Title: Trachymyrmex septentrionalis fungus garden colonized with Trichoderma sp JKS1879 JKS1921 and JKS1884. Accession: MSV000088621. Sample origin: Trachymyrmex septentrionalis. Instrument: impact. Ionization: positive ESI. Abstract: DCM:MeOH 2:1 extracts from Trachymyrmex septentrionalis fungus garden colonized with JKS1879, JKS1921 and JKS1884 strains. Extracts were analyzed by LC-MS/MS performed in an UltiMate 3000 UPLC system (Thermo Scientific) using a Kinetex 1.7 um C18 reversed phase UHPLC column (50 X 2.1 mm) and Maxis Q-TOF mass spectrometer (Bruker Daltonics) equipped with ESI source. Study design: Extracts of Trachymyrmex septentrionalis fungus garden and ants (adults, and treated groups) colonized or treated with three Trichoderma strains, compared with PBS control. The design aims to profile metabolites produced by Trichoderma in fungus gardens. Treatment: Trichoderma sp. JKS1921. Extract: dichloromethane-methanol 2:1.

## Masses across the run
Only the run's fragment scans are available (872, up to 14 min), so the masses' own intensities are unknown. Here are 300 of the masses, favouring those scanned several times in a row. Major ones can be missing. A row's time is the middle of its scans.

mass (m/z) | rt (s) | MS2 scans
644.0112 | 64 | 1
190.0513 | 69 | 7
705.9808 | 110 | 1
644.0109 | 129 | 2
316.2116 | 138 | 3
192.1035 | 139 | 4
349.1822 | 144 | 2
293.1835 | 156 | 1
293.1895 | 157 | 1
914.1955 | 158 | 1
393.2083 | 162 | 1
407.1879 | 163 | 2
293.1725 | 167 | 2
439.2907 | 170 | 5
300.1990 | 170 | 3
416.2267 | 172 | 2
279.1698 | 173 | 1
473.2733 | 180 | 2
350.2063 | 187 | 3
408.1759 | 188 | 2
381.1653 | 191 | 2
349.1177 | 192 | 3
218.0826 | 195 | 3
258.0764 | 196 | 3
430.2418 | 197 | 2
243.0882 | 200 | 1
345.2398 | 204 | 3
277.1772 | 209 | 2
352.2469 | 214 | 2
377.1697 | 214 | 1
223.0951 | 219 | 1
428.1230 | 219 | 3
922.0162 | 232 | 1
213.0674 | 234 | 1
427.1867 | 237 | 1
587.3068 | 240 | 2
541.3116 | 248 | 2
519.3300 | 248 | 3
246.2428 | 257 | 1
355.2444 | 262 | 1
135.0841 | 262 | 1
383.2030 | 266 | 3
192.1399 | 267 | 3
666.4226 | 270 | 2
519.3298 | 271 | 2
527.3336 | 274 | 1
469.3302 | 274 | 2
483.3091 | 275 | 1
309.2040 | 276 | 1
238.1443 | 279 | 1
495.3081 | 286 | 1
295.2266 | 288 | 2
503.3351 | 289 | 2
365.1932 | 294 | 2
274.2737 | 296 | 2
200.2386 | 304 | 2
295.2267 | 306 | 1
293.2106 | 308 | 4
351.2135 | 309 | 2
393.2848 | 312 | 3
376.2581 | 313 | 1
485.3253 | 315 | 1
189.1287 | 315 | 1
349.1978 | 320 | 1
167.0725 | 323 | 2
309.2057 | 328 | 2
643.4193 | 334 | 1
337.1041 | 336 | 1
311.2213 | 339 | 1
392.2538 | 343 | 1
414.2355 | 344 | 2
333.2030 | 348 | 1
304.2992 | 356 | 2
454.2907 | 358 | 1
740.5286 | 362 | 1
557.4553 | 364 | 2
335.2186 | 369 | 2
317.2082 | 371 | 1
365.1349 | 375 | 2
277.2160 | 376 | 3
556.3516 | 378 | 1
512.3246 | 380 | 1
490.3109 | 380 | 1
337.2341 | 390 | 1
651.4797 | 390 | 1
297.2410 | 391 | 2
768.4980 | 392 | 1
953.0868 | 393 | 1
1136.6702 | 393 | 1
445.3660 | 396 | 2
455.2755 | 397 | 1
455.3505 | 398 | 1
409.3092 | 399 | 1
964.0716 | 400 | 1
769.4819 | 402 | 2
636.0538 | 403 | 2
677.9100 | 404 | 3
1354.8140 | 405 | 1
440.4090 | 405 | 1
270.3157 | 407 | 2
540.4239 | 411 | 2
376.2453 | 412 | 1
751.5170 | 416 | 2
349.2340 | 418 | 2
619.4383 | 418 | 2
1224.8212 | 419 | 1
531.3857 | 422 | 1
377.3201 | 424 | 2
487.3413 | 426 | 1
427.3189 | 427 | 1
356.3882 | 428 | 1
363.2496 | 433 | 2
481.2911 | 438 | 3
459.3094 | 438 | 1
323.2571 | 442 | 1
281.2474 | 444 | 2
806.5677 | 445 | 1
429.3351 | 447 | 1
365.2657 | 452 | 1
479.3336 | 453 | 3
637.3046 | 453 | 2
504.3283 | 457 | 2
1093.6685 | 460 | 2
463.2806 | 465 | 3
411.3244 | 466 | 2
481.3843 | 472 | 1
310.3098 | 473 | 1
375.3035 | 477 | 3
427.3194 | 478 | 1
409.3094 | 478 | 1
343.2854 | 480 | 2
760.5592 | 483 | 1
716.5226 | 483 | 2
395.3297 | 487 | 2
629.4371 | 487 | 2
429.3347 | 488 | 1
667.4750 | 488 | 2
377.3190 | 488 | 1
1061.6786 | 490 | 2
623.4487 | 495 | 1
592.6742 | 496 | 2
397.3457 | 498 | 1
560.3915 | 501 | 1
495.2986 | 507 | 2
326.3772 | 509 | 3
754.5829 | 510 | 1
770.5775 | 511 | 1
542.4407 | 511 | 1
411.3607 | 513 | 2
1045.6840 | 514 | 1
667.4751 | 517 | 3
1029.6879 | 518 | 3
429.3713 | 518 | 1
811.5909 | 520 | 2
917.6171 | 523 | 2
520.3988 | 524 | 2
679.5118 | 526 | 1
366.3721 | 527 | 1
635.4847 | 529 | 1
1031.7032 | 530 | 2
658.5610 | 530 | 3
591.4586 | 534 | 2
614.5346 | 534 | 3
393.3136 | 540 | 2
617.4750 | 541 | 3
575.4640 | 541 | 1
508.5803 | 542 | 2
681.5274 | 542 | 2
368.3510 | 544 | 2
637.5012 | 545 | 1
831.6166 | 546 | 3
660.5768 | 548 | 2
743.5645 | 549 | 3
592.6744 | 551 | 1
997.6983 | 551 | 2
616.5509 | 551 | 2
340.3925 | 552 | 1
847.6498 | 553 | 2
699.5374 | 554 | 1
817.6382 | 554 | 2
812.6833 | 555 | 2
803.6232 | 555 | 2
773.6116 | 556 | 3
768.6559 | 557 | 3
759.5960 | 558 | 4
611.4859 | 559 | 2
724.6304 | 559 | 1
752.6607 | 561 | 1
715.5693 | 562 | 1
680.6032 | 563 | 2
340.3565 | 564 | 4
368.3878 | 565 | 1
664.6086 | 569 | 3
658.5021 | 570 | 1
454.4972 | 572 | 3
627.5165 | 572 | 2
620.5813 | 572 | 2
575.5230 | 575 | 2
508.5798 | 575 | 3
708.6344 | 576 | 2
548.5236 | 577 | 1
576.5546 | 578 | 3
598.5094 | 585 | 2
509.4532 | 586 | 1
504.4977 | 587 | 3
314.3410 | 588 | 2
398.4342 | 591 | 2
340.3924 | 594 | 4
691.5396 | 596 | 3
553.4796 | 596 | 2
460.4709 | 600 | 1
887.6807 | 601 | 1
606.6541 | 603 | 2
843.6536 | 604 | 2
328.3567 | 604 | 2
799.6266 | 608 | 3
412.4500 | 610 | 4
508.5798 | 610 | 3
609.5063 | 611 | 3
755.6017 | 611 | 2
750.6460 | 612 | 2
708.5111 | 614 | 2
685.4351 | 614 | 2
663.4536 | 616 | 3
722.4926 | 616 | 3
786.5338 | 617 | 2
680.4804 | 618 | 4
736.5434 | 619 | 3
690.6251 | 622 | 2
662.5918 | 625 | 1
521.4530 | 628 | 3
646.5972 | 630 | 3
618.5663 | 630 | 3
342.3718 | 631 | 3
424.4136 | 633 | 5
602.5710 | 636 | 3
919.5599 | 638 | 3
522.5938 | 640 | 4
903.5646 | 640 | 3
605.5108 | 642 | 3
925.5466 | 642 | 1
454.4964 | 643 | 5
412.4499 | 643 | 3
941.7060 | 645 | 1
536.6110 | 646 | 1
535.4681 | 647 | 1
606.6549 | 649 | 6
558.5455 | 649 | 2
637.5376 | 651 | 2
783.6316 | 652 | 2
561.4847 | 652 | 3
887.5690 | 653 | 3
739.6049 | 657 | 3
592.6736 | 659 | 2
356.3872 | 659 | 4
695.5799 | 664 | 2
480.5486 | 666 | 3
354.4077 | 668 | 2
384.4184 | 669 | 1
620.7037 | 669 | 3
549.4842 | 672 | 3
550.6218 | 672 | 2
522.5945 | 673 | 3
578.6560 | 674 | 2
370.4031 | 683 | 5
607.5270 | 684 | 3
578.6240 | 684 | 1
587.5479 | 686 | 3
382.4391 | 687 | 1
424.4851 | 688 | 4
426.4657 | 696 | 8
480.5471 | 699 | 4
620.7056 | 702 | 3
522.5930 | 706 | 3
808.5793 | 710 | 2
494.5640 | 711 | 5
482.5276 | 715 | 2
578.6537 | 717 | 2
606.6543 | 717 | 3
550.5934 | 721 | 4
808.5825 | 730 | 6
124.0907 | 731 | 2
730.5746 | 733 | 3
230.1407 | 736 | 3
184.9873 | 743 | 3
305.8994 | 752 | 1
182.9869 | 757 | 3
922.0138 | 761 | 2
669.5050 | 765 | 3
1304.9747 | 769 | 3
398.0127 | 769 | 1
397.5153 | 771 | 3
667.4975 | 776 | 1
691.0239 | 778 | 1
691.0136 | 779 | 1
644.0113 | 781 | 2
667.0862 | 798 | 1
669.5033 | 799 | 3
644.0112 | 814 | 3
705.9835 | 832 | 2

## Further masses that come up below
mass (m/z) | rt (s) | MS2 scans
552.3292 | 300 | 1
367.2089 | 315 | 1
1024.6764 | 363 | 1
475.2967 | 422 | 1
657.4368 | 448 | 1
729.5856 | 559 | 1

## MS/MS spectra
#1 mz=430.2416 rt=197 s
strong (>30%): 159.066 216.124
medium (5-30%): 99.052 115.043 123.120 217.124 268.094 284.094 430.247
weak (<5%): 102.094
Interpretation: [M+H]+ of C21H35NO8, probably COC(=O)CCC(=O)OCCN1C(C)(C)CC(OC(=O)CCC(=O)OC)CC1(C)C. Estimated probability 0.73.
Structure candidates for C21H35NO8 [M+H]+, most likely first: COC(=O)CCC(=O)OCCN1C(C)(C)CC(OC(=O)CCC(=O)OC)CC1(C)C (0.73) | none of these (0.27)
Peak assignments: 115.043 C8H5N+• | 159.066 C7H11O4+ | 216.124 C10H18NO4+ | 430.247 C21H36NO8+ precursor

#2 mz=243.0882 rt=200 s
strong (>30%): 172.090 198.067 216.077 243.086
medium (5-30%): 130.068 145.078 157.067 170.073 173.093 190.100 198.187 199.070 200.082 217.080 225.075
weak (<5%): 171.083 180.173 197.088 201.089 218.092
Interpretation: Putatively lumichrome (C12H10N4O2, [M+H]+): Cc1cc2nc3nc(O)nc(O)c3nc2cc1C.
Peak assignments: 170.073 C10H8N3+ | 198.067 C11H8N3O+ | 200.082 C11H10N3O+ | 216.077 C11H10N3O2+

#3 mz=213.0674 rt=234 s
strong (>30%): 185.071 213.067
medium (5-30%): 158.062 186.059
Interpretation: [M+H]+ of C12H8N2O2; best candidate, uncertain: 2-Amino-3H-phenoxazin-3-one, Nc1cc2nc3ccccc3oc-2cc1=O. This scan alone may not settle the call. Estimated probability 0.61.
Structure candidates for C12H8N2O2 [M+H]+, most likely first: 2-Amino-3H-phenoxazin-3-one, Nc1cc2nc3ccccc3oc-2cc1=O (0.61) | none of these (0.39)
Peak assignments: 158.062 C10H8NO+ | 185.071 C11H9N2O+ | 213.067 C12H9N2O2+ precursor

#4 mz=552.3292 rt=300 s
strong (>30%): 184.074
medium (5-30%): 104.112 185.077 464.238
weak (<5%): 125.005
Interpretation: Tentatively the lipid LPC 18:2;O2 (C26H50NO9P, [M+H]+). This scan alone may not settle the call. Estimated probability 0.70.
Peak assignments: 184.074 C5H15NO4P+

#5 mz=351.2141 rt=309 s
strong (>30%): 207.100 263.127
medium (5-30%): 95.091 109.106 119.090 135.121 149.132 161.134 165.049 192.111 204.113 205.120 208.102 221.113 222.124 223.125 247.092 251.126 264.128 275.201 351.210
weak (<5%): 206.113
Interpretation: Tentatively the lipid FA 18:2;O3 (C18H32O5, [M+Na]+). This scan alone may not settle the call. Estimated probability 0.62.
Peak assignments: 149.132 C11H17+ | 161.134 C12H17+ | 205.120 C11H18NaO2+ | 207.100 C10H16NaO3+ | 251.126 C12H20NaO4+ | 263.127 C13H20NaO4+

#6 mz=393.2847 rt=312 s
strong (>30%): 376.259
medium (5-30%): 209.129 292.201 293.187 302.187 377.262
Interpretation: [M+NH4]+ of C21H33N3O3; best candidate, uncertain: CC(C)(C)C(=O)Nc1cc(NC(=O)C(C)(C)C)cc(NC(=O)C(C)(C)C)c1. Estimated probability 0.67. Class: Benzene and substituted derivatives.
Structure candidates for C21H33N3O3 [M+NH4]+, most likely first: CC(C)(C)C(=O)Nc1cc(NC(=O)C(C)(C)C)cc(NC(=O)C(C)(C)C)c1 (0.67) | N-[3,5-bis(2-methylbutanoylamino)phenyl]-2-methylbutanamide, CCC(C)C(=O)Nc1cc(NC(=O)C(C)CC)cc(NC(=O)C(C)CC)c1 (0.05) | none of these (0.28)
Peak assignments: 209.129 C11H17N2O2+ | 293.187 C16H25N2O3+ | 376.259 C21H34N3O3+

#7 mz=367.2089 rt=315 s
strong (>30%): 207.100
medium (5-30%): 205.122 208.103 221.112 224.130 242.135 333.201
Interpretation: Tentatively the lipid FA 18:2;O4 (C18H32O6, [M+Na]+). This scan alone may not settle the call. Estimated probability 0.51.
Peak assignments: 205.122 C11H18NaO2+ | 207.100 C10H16NaO3+

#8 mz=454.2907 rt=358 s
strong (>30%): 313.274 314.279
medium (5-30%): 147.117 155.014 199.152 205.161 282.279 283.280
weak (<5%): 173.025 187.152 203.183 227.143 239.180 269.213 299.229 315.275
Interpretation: Level 3: LPE 16:0 | C21H44NO7P | [M+H]+.
Peak assignments: 147.117 C11H15+ | 205.161 C14H21O+ | 269.213 C16H29O3+ | 282.279 C18H36NO+ | 313.274 C19H37O3+

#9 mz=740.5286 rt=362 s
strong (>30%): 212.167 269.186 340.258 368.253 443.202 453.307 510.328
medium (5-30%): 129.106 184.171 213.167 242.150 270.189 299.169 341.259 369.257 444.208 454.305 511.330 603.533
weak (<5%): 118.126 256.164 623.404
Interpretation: Tentatively Hypocrin NPDG A, CCCCCCCC(=O)NC(C)(C)C(=O)NCC(=O)NC(C(=O)NC(C)(C)C(=O)NCC(=O)NC(C(=O)NC(CO)CC(C)C)C(C)CC)C(C)C or a related isomer (C37H69N7O8, [M+H]+). Estimated probability 0.52. Class: Polypeptides.
Structure candidates for C37H69N7O8 [M+H]+, most likely first: Hypocrin NPDG A, CCCCCCCC(=O)NC(C)(C)C(=O)NCC(=O)NC(C(=O)NC(C)(C)C(=O)NCC(=O)NC(C(=O)NC(CO)CC(C)C)C(C)CC)C(C)C (0.33) | none of these (0.67)
Peak assignments: 184.171 C11H22NO+ | 212.167 C12H22NO2+ | 242.150 C11H20N3O3+ | 256.164 C7H22N5O5+ | 340.258 C13H34N5O5+ | 368.253 C14H34N5O6+ | 443.202 C18H29N5O8+• | 454.305 C22H40N5O5+ | 603.533 C35H67N6O2+ | 623.404 C32H55N4O8+

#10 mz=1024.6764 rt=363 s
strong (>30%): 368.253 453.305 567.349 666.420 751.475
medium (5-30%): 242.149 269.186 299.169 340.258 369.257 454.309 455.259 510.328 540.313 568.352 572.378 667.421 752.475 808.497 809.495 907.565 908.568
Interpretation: [M+H]+ of C49H89N11O12; probably Hypocrin NPDG D, CCCCCCCC(=O)NC(C)(C)C(=O)NCC(=O)NC(C(=O)NC(C)(C)C(=O)NCC(=O)NCC(=O)NC(C(=O)NC(C)(C)C(=O)NCC(=O)NC(C(=O)NC(CO)CC(C)C)C(C)C)C(C)C)C(C)C or a near isomer. Estimated probability 0.75.
Peak assignments: 907.565 C43H75N10O11+ | 908.568 C42H74N11O11+

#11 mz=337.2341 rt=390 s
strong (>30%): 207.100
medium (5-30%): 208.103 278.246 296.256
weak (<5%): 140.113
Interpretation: [M+Na]+ of C18H34O4; best candidate, uncertain: Dibutyl sebacate, CCCCOC(=O)CCCCCCCCC(=O)OCCCC. This scan alone may not settle the call. Estimated probability 0.53.
Structure candidates for C18H34O4 [M+Na]+, most likely first: Dibutyl sebacate, CCCCOC(=O)CCCCCCCCC(=O)OCCCC (0.53) | none of these (0.47)
Peak assignments: 207.100 C10H16NaO3+

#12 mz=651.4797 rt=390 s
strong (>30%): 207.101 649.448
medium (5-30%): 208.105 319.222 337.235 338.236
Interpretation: Comes out with scan 11, and together they fit one molecule, C18H34O4, as [M+Na]+ there and [2M+Na]+ here. Tentatively Dibutyl sebacate, CCCCOC(=O)CCCCCCCCC(=O)OCCCC or a related isomer (C18H34O4, [2M+Na]+). This ion alone may not settle the call. Estimated probability 0.62.
Peak assignments: 207.101 C10H16NaO3+ | 337.235 C18H34NaO4+

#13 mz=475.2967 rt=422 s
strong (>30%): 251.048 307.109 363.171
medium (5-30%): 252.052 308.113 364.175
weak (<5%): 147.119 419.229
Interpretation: [M+H]+ of C28H43O4P; best candidate, uncertain: bis(2,4-ditert-butylphenyl) hydrogen phosphate, CC(C)(C)c1ccc(OP(=O)(O)Oc2ccc(C(C)(C)C)cc2C(C)(C)C)c(C(C)(C)C)c1. Estimated probability 0.54. Class: Organic phosphoric acids and derivatives. This scan alone may not settle the call.
Structure candidates for C28H43O4P [M+H]+, most likely first: bis(2,4-ditert-butylphenyl) hydrogen phosphate, CC(C)(C)c1ccc(OP(=O)(O)Oc2ccc(C(C)(C)C)cc2C(C)(C)C)c(C(C)(C)C)c1 (0.54) | none of these (0.46)
Peak assignments: 251.048 C12H12O4P+ | 307.109 C16H20O4P+

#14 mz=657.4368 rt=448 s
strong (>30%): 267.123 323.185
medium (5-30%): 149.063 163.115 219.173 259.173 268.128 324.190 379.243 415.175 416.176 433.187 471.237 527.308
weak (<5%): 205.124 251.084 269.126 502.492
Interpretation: [M+H]+ of C39H60O8; best candidate, uncertain: CC(C)(C)c1cc(CCC(=O)OCC(CO)(CO)COC(=O)CCc2cc(C(C)(C)C)c(O)c(C(C)(C)C)c2)cc(C(C)(C)C)c1O. Estimated probability 0.63.
Structure candidates for C39H60O8 [M+H]+, most likely first: CC(C)(C)c1cc(CCC(=O)OCC(CO)(CO)COC(=O)CCc2cc(C(C)(C)C)c(O)c(C(C)(C)C)c2)cc(C(C)(C)C)c1O (0.63) | CC(C)(C)c1cc(CCC(=O)OCC(C)(COC(=O)CCc2cc(C(C)(C)C)c(O)c(C(C)(C)C)c2)C(O)O)cc(C(C)(C)C)c1O (0.07) | none of these (0.30)
Peak assignments: 205.124 C13H17O2+ | 267.123 C14H19O5+ | 323.185 C18H27O5+ | 415.175 C23H27O7+ | 433.187 C23H29O8+ | 471.237 C27H35O7+

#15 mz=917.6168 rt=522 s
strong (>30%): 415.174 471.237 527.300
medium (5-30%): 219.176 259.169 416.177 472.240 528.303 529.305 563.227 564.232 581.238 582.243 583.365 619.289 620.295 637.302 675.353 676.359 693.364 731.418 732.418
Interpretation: [M+H]+ of C56H84O10; best candidate, uncertain: CC(C)(C)c1cc(CCC(=O)OCC(CO)(COC(=O)CCc2cc(C(C)(C)C)c(O)c(C(C)(C)C)c2)COC(=O)CCc2cc(C(C)(C)C)c(O)c(C(C)(C)C)c2)cc(C(C)(C)C)c1O. This scan alone may not settle the call. Estimated probability 0.65.
Structure candidates for C56H84O10 [M+H]+, most likely first: CC(C)(C)c1cc(CCC(=O)OCC(CO)(COC(=O)CCc2cc(C(C)(C)C)c(O)c(C(C)(C)C)c2)COC(=O)CCc2cc(C(C)(C)C)c(O)c(C(C)(C)C)c2)cc(C(C)(C)C)c1O (0.65) | none of these (0.35)
Peak assignments: 219.176 C15H23O+ | 259.169 C17H23O2+ | 527.300 C31H43O7+ | 563.227 C32H35O9+ | 581.238 C32H37O10+ | 583.365 C35H51O7+ | 619.289 C36H43O9+ | 637.302 C36H45O10+ | 675.353 C40H51O9+ | 693.364 C40H53O10+ | 731.418 C44H59O9+

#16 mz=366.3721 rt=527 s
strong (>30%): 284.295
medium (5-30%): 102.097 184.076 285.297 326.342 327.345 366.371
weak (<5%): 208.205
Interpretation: Tentatively N-cyclohexyloctadecanamide, CCCCCCCCCCCCCCCCCC(=O)NC1CCCCC1 or a related isomer (C24H47NO, [M+H]+). Estimated probability 0.61.
Peak assignments: 284.295 C18H38NO+ | 326.342 C21H44NO+

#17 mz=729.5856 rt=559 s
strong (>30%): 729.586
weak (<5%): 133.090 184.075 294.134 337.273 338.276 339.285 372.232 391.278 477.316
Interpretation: sphingomyelin; SM 36:2;O2; C41H81N2O6P; [M+H]+.
Peak assignments: 184.075 C5H15NO4P+ | 729.586 C41H82N2O6P+ precursor

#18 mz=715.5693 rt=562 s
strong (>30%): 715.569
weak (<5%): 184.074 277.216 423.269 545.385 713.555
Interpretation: Level 3: SM 35:2;O2 | C40H79N2O6P | [M+H]+.
Peak assignments: 184.074 C5H15NO4P+ | 277.216 C18H29O2+

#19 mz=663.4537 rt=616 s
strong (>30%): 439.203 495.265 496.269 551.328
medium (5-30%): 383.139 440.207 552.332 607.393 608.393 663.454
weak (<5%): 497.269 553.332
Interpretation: C42H63O4P, seen as [M+H]+. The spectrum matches Tris(2,4-di-tert-butylphenyl)phosphate, C(C)(C)(C)c1ccc(OP(=O)(Oc2ccc(C(C)(C)C)cc2C(C)(C)C)Oc2ccc(C(C)(C)C)cc2C(C)(C)C)c(C(C)(C)C)c1 (MSI level 2).
Peak assignments: 439.203 C26H32O4P+ | 495.265 C30H40O4P+ | 551.328 C34H48O4P+ | 607.393 C38H56O4P+ | 663.454 C42H64O4P+ precursor

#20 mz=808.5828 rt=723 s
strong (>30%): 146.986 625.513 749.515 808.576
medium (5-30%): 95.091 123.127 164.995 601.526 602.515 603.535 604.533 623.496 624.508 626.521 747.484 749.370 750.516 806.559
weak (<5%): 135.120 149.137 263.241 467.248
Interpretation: Likely the lipid PC 38:5 (C46H82NO8P, [M+H]+). Estimated probability 0.75.
Peak assignments: 146.986 C4H4O4P+ | 164.995 C4H6O5P+ | 601.526 C39H69O4+ | 603.535 C39H71O4+ | 604.533 C38H70NO4+ | 626.521 C40H68NO4+ | 749.515 C43H74O8P+

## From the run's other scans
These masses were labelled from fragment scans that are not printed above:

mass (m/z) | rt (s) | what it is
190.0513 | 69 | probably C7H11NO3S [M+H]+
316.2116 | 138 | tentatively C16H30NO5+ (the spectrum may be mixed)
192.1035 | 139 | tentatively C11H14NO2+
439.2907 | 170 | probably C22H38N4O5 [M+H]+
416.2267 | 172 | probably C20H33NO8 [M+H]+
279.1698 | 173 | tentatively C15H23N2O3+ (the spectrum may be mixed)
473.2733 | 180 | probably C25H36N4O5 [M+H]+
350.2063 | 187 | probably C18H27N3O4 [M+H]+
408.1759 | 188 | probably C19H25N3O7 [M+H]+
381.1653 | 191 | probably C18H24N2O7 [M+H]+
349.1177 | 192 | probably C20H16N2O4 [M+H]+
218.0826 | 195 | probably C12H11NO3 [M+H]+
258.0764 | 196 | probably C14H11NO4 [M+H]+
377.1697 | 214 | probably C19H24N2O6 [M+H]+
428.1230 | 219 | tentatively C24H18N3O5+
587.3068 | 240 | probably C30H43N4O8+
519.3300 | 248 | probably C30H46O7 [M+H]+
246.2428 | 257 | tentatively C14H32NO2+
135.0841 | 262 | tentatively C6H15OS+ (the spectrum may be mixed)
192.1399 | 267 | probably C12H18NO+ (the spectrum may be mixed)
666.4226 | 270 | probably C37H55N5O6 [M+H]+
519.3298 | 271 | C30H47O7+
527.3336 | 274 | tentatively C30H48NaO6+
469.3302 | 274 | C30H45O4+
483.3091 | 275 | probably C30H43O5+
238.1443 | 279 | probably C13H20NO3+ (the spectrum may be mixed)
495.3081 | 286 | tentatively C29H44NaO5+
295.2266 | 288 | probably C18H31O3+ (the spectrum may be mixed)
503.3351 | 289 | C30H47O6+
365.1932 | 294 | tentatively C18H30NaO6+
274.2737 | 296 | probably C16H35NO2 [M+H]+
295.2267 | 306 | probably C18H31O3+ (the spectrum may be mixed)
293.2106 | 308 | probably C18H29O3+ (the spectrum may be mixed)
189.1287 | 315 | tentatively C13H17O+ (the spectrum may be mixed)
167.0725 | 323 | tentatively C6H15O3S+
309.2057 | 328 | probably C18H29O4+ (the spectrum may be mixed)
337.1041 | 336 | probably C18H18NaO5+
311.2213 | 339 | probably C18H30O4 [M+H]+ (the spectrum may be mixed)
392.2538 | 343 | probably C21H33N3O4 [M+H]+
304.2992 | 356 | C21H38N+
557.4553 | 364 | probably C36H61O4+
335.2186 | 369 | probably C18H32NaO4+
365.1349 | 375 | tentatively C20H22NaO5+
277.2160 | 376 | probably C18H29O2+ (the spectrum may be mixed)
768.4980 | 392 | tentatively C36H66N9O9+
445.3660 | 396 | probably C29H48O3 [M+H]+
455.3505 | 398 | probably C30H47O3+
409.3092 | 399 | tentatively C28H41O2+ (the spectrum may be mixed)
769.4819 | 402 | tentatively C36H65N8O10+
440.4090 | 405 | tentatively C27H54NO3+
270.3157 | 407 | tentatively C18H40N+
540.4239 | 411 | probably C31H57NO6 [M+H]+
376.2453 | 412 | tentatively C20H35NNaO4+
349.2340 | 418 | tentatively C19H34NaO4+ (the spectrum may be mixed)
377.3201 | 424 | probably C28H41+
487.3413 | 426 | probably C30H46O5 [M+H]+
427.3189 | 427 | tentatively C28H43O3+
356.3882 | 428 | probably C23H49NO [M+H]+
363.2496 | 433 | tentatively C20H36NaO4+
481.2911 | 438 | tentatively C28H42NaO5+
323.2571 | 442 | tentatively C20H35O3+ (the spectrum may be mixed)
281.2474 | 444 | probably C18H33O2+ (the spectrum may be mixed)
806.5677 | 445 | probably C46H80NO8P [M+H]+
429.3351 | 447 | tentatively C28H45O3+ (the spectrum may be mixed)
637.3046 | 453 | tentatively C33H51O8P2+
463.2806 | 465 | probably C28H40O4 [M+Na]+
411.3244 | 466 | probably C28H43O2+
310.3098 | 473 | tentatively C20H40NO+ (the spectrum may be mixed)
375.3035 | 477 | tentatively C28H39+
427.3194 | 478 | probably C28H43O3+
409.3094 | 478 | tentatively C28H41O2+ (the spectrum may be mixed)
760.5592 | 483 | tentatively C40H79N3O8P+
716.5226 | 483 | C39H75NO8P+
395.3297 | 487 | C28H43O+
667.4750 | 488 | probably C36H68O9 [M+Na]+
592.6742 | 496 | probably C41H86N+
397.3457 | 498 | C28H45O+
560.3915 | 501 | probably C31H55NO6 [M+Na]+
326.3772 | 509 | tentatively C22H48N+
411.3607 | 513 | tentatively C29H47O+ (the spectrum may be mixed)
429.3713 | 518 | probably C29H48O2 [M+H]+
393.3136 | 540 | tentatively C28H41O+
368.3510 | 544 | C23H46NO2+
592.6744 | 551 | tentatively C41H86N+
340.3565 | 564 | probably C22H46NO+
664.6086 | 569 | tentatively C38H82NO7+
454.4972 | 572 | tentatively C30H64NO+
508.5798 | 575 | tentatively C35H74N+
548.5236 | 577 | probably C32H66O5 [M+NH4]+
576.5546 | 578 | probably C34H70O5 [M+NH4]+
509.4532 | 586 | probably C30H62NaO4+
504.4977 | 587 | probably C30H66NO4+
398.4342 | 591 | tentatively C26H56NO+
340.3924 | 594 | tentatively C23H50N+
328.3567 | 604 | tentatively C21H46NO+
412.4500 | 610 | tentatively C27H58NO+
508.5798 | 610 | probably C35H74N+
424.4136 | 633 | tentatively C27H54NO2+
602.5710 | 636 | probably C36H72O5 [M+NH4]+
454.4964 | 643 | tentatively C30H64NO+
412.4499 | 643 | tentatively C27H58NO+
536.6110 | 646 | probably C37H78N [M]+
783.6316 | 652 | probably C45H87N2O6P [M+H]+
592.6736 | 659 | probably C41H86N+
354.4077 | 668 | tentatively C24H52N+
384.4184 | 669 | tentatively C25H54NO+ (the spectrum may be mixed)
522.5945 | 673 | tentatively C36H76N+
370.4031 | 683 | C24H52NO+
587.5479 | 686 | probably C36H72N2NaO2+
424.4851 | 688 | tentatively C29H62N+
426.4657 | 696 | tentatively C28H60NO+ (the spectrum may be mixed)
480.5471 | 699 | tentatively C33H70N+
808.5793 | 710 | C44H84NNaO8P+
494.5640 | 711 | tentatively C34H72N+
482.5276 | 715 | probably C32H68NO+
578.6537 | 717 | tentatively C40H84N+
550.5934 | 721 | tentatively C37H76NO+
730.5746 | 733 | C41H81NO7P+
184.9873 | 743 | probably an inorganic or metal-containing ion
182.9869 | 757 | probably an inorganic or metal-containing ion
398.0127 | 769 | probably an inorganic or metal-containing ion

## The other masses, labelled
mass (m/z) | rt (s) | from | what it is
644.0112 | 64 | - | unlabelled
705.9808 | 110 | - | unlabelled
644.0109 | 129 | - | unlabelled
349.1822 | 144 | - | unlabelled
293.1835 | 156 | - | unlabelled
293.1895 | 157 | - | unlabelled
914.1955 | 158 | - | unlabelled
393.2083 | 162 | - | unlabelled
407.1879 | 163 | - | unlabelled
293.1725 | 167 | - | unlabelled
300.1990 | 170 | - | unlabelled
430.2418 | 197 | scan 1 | likely COC(=O)CCC(=O)OCCN1C(C)(C)CC(OC(=O)CCC(=O)OC)CC1(C)C, C21H35NO8 [M+H]+, usually a lab contaminant
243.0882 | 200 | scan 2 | putatively lumichrome, C12H10N4O2 [M+H]+
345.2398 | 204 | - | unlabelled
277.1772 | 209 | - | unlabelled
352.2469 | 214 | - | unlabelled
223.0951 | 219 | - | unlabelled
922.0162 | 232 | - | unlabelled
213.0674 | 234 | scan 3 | tentatively 2-Amino-3H-phenoxazin-3-one, C12H8N2O2 [M+H]+
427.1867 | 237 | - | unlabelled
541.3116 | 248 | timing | probably [M+Na]+ of the molecule that gives 519.3300 (C30H46O7)
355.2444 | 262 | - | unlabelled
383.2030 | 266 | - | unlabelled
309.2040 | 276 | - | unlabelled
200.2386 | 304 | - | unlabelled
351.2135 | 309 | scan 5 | tentatively FA 18:2;O3, C18H32O5 [M+Na]+
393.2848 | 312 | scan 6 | tentatively CC(C)(C)C(=O)Nc1cc(NC(=O)C(C)(C)C)cc(NC(=O)C(C)(C)C)c1, C21H33N3O3 [M+NH4]+, usually a lab contaminant
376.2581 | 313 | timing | probably [M+H]+ of the molecule that gives 393.2848 (C21H33N3O3), usually a lab contaminant
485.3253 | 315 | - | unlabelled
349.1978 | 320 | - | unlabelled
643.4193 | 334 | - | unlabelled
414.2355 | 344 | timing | probably [M+Na]+ of the molecule that gives 392.2538 (C21H33N3O4)
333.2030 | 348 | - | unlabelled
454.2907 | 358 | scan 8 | LPE 16:0, C21H44NO7P [M+H]+
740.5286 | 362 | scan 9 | tentatively Hypocrin NPDG A or an isomer, C37H69N7O8 [M+H]+
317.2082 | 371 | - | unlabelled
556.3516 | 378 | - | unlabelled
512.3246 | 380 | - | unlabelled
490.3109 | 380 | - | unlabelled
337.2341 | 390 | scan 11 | tentatively Dibutyl sebacate, C18H34O4 [M+Na]+, usually a lab contaminant
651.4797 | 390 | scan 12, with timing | probably [2M+Na]+ of the molecule that gives 337.2341 (tentatively Dibutyl sebacate), usually a lab contaminant
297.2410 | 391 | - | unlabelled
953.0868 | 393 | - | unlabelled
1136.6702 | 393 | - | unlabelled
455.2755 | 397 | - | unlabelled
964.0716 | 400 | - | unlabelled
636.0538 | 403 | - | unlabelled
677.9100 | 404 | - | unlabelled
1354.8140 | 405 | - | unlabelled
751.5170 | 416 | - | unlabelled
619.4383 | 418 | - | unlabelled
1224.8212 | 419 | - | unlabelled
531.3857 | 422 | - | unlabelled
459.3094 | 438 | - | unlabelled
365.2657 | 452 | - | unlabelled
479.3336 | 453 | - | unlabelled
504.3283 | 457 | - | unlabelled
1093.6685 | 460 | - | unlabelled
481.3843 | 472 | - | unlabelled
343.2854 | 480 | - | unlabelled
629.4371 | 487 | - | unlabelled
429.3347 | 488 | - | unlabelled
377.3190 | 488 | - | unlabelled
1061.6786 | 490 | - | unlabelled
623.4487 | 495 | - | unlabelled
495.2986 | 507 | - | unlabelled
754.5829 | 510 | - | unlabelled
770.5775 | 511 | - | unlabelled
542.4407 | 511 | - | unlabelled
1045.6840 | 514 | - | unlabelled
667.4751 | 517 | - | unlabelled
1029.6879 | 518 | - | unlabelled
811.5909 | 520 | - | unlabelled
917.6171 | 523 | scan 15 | tentatively CC(C)(C)c1cc(CCC(=O)OCC(CO)(COC(=O)CCc2cc(C(C)(C)C)c(O)c(C(C)(C)C)c2)COC(=O)CCc2cc(C(C)(C)C)c(O)c(C(C)(C)C)c2)cc(C(C)(C)C)c1O, C56H84O10 [M+H]+, usually a lab contaminant
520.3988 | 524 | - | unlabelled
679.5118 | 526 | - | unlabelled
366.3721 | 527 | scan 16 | tentatively N-cyclohexyloctadecanamide or an isomer, C24H47NO [M+H]+, usually a lab contaminant
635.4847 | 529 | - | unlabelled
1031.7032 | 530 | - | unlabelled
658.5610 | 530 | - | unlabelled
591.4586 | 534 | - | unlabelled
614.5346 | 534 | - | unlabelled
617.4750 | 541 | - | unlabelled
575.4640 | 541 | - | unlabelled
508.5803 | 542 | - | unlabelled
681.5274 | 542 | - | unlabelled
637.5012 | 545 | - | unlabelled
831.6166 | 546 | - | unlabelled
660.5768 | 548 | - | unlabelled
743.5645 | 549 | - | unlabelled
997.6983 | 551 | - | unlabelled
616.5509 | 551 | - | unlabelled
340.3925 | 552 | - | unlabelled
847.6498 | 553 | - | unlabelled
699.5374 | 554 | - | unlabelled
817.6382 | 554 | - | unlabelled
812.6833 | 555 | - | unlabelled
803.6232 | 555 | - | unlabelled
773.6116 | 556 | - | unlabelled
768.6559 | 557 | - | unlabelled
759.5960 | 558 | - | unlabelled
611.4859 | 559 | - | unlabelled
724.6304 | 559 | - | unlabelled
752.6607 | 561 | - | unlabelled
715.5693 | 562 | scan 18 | SM 35:2;O2, C40H79N2O6P [M+H]+
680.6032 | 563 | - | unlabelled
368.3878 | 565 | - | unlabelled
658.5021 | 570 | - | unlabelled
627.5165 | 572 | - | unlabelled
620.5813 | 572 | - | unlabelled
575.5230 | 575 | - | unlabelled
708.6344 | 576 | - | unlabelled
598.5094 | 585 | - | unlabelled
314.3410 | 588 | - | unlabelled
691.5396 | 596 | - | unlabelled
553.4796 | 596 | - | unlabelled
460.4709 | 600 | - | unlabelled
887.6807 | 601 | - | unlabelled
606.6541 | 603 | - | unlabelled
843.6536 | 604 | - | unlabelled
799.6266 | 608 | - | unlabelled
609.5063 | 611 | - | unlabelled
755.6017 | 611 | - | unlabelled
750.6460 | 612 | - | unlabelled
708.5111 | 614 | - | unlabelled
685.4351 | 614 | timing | probably [M+Na]+ of the molecule that gives 663.4536 (putatively Tris(2,4-di-tert-butylphenyl)phosphate), usually a lab contaminant
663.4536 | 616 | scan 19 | putatively Tris(2,4-di-tert-butylphenyl)phosphate, C42H63O4P [M+H]+, usually a lab contaminant
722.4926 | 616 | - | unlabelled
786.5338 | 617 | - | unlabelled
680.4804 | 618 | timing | probably [M+NH4]+ of the molecule that gives 663.4536 (putatively Tris(2,4-di-tert-butylphenyl)phosphate), usually a lab contaminant
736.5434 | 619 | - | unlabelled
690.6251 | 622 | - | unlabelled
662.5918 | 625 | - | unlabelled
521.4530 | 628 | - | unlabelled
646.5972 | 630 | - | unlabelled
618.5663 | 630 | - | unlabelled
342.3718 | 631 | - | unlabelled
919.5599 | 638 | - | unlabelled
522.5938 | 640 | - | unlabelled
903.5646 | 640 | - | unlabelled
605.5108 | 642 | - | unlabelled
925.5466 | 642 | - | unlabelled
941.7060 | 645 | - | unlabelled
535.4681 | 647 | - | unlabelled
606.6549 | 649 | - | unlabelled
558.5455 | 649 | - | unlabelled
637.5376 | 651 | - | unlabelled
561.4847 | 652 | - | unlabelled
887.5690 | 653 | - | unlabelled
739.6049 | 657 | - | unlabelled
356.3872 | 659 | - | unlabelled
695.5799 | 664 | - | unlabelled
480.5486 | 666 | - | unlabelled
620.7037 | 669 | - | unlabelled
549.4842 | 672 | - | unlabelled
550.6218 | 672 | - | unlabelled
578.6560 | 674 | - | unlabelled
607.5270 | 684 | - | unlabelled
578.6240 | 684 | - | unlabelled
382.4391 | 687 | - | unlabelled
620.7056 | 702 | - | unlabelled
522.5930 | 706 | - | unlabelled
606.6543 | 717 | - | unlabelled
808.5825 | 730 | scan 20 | likely PC 38:5, C46H82NO8P [M+H]+
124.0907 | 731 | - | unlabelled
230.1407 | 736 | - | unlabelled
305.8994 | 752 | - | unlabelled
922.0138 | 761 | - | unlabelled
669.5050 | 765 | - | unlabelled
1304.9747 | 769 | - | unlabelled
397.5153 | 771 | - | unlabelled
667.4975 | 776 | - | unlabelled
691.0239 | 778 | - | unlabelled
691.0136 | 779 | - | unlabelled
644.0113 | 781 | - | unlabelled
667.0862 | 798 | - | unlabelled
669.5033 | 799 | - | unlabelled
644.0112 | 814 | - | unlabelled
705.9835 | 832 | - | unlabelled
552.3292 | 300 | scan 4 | tentatively LPC 18:2;O2, C26H50NO9P [M+H]+
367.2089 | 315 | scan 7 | tentatively FA 18:2;O4, C18H32O6 [M+Na]+
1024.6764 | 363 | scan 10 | likely Hypocrin NPDG D or an isomer, C49H89N11O12 [M+H]+
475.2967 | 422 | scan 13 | tentatively bis(2,4-ditert-butylphenyl) hydrogen phosphate, C28H43O4P [M+H]+, usually a lab contaminant
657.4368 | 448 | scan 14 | tentatively CC(C)(C)c1cc(CCC(=O)OCC(CO)(CO)COC(=O)CCc2cc(C(C)(C)C)c(O)c(C(C)(C)C)c2)cc(C(C)(C)C)c1O, C39H60O8 [M+H]+, usually a lab contaminant
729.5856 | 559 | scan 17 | SM 36:2;O2, C41H81N2O6P [M+H]+

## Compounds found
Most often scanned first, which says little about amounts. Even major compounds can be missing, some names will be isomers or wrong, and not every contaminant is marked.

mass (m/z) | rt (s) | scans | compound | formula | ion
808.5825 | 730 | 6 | likely PC 38:5 | C46H82NO8P | [M+H]+
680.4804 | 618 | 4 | putatively Tris(2,4-di-tert-butylphenyl)phosphate, usually a lab contaminant | C42H63O4P | probably [M+NH4]+
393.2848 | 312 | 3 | tentatively CC(C)(C)C(=O)Nc1cc(NC(=O)C(C)(C)C)cc(NC(=O)C(C)(C)C)c1, usually a lab contaminant | C21H33N3O3 | [M+NH4]+
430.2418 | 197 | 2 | likely COC(=O)CCC(=O)OCCN1C(C)(C)CC(OC(=O)CCC(=O)OC)CC1(C)C, usually a lab contaminant | C21H35NO8 | [M+H]+
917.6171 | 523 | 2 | tentatively CC(C)(C)c1cc(CCC(=O)OCC(CO)(COC(=O)CCc2cc(C(C)(C)C)c(O)c(C(C)(C)C)c2)COC(=O)CCc2cc(C(C)(C)C)c(O)c(C(C)(C)C)c2)cc(C(C)(C)C)c1O, usually a lab contaminant | C56H84O10 | [M+H]+
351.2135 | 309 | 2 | tentatively FA 18:2;O3 | C18H32O5 | [M+Na]+
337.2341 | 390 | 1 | tentatively Dibutyl sebacate, usually a lab contaminant | C18H34O4 | [M+Na]+
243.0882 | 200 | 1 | putatively lumichrome | C12H10N4O2 | [M+H]+
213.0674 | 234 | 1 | tentatively 2-Amino-3H-phenoxazin-3-one | C12H8N2O2 | [M+H]+
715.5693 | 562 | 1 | SM 35:2;O2 | C40H79N2O6P | [M+H]+
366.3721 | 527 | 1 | tentatively N-cyclohexyloctadecanamide or an isomer, usually a lab contaminant | C24H47NO | [M+H]+
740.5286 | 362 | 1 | tentatively Hypocrin NPDG A or an isomer | C37H69N7O8 | [M+H]+
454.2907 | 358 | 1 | LPE 16:0 | C21H44NO7P | [M+H]+
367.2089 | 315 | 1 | tentatively FA 18:2;O4 | C18H32O6 | [M+Na]+
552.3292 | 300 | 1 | tentatively LPC 18:2;O2 | C26H50NO9P | [M+H]+
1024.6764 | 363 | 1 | likely Hypocrin NPDG D or an isomer | C49H89N11O12 | [M+H]+
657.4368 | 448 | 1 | tentatively CC(C)(C)c1cc(CCC(=O)OCC(CO)(CO)COC(=O)CCc2cc(C(C)(C)C)c(O)c(C(C)(C)C)c2)cc(C(C)(C)C)c1O, usually a lab contaminant | C39H60O8 | [M+H]+
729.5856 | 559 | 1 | SM 36:2;O2 | C41H81N2O6P | [M+H]+
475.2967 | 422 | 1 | tentatively bis(2,4-ditert-butylphenyl) hydrogen phosphate, usually a lab contaminant | C28H43O4P | [M+H]+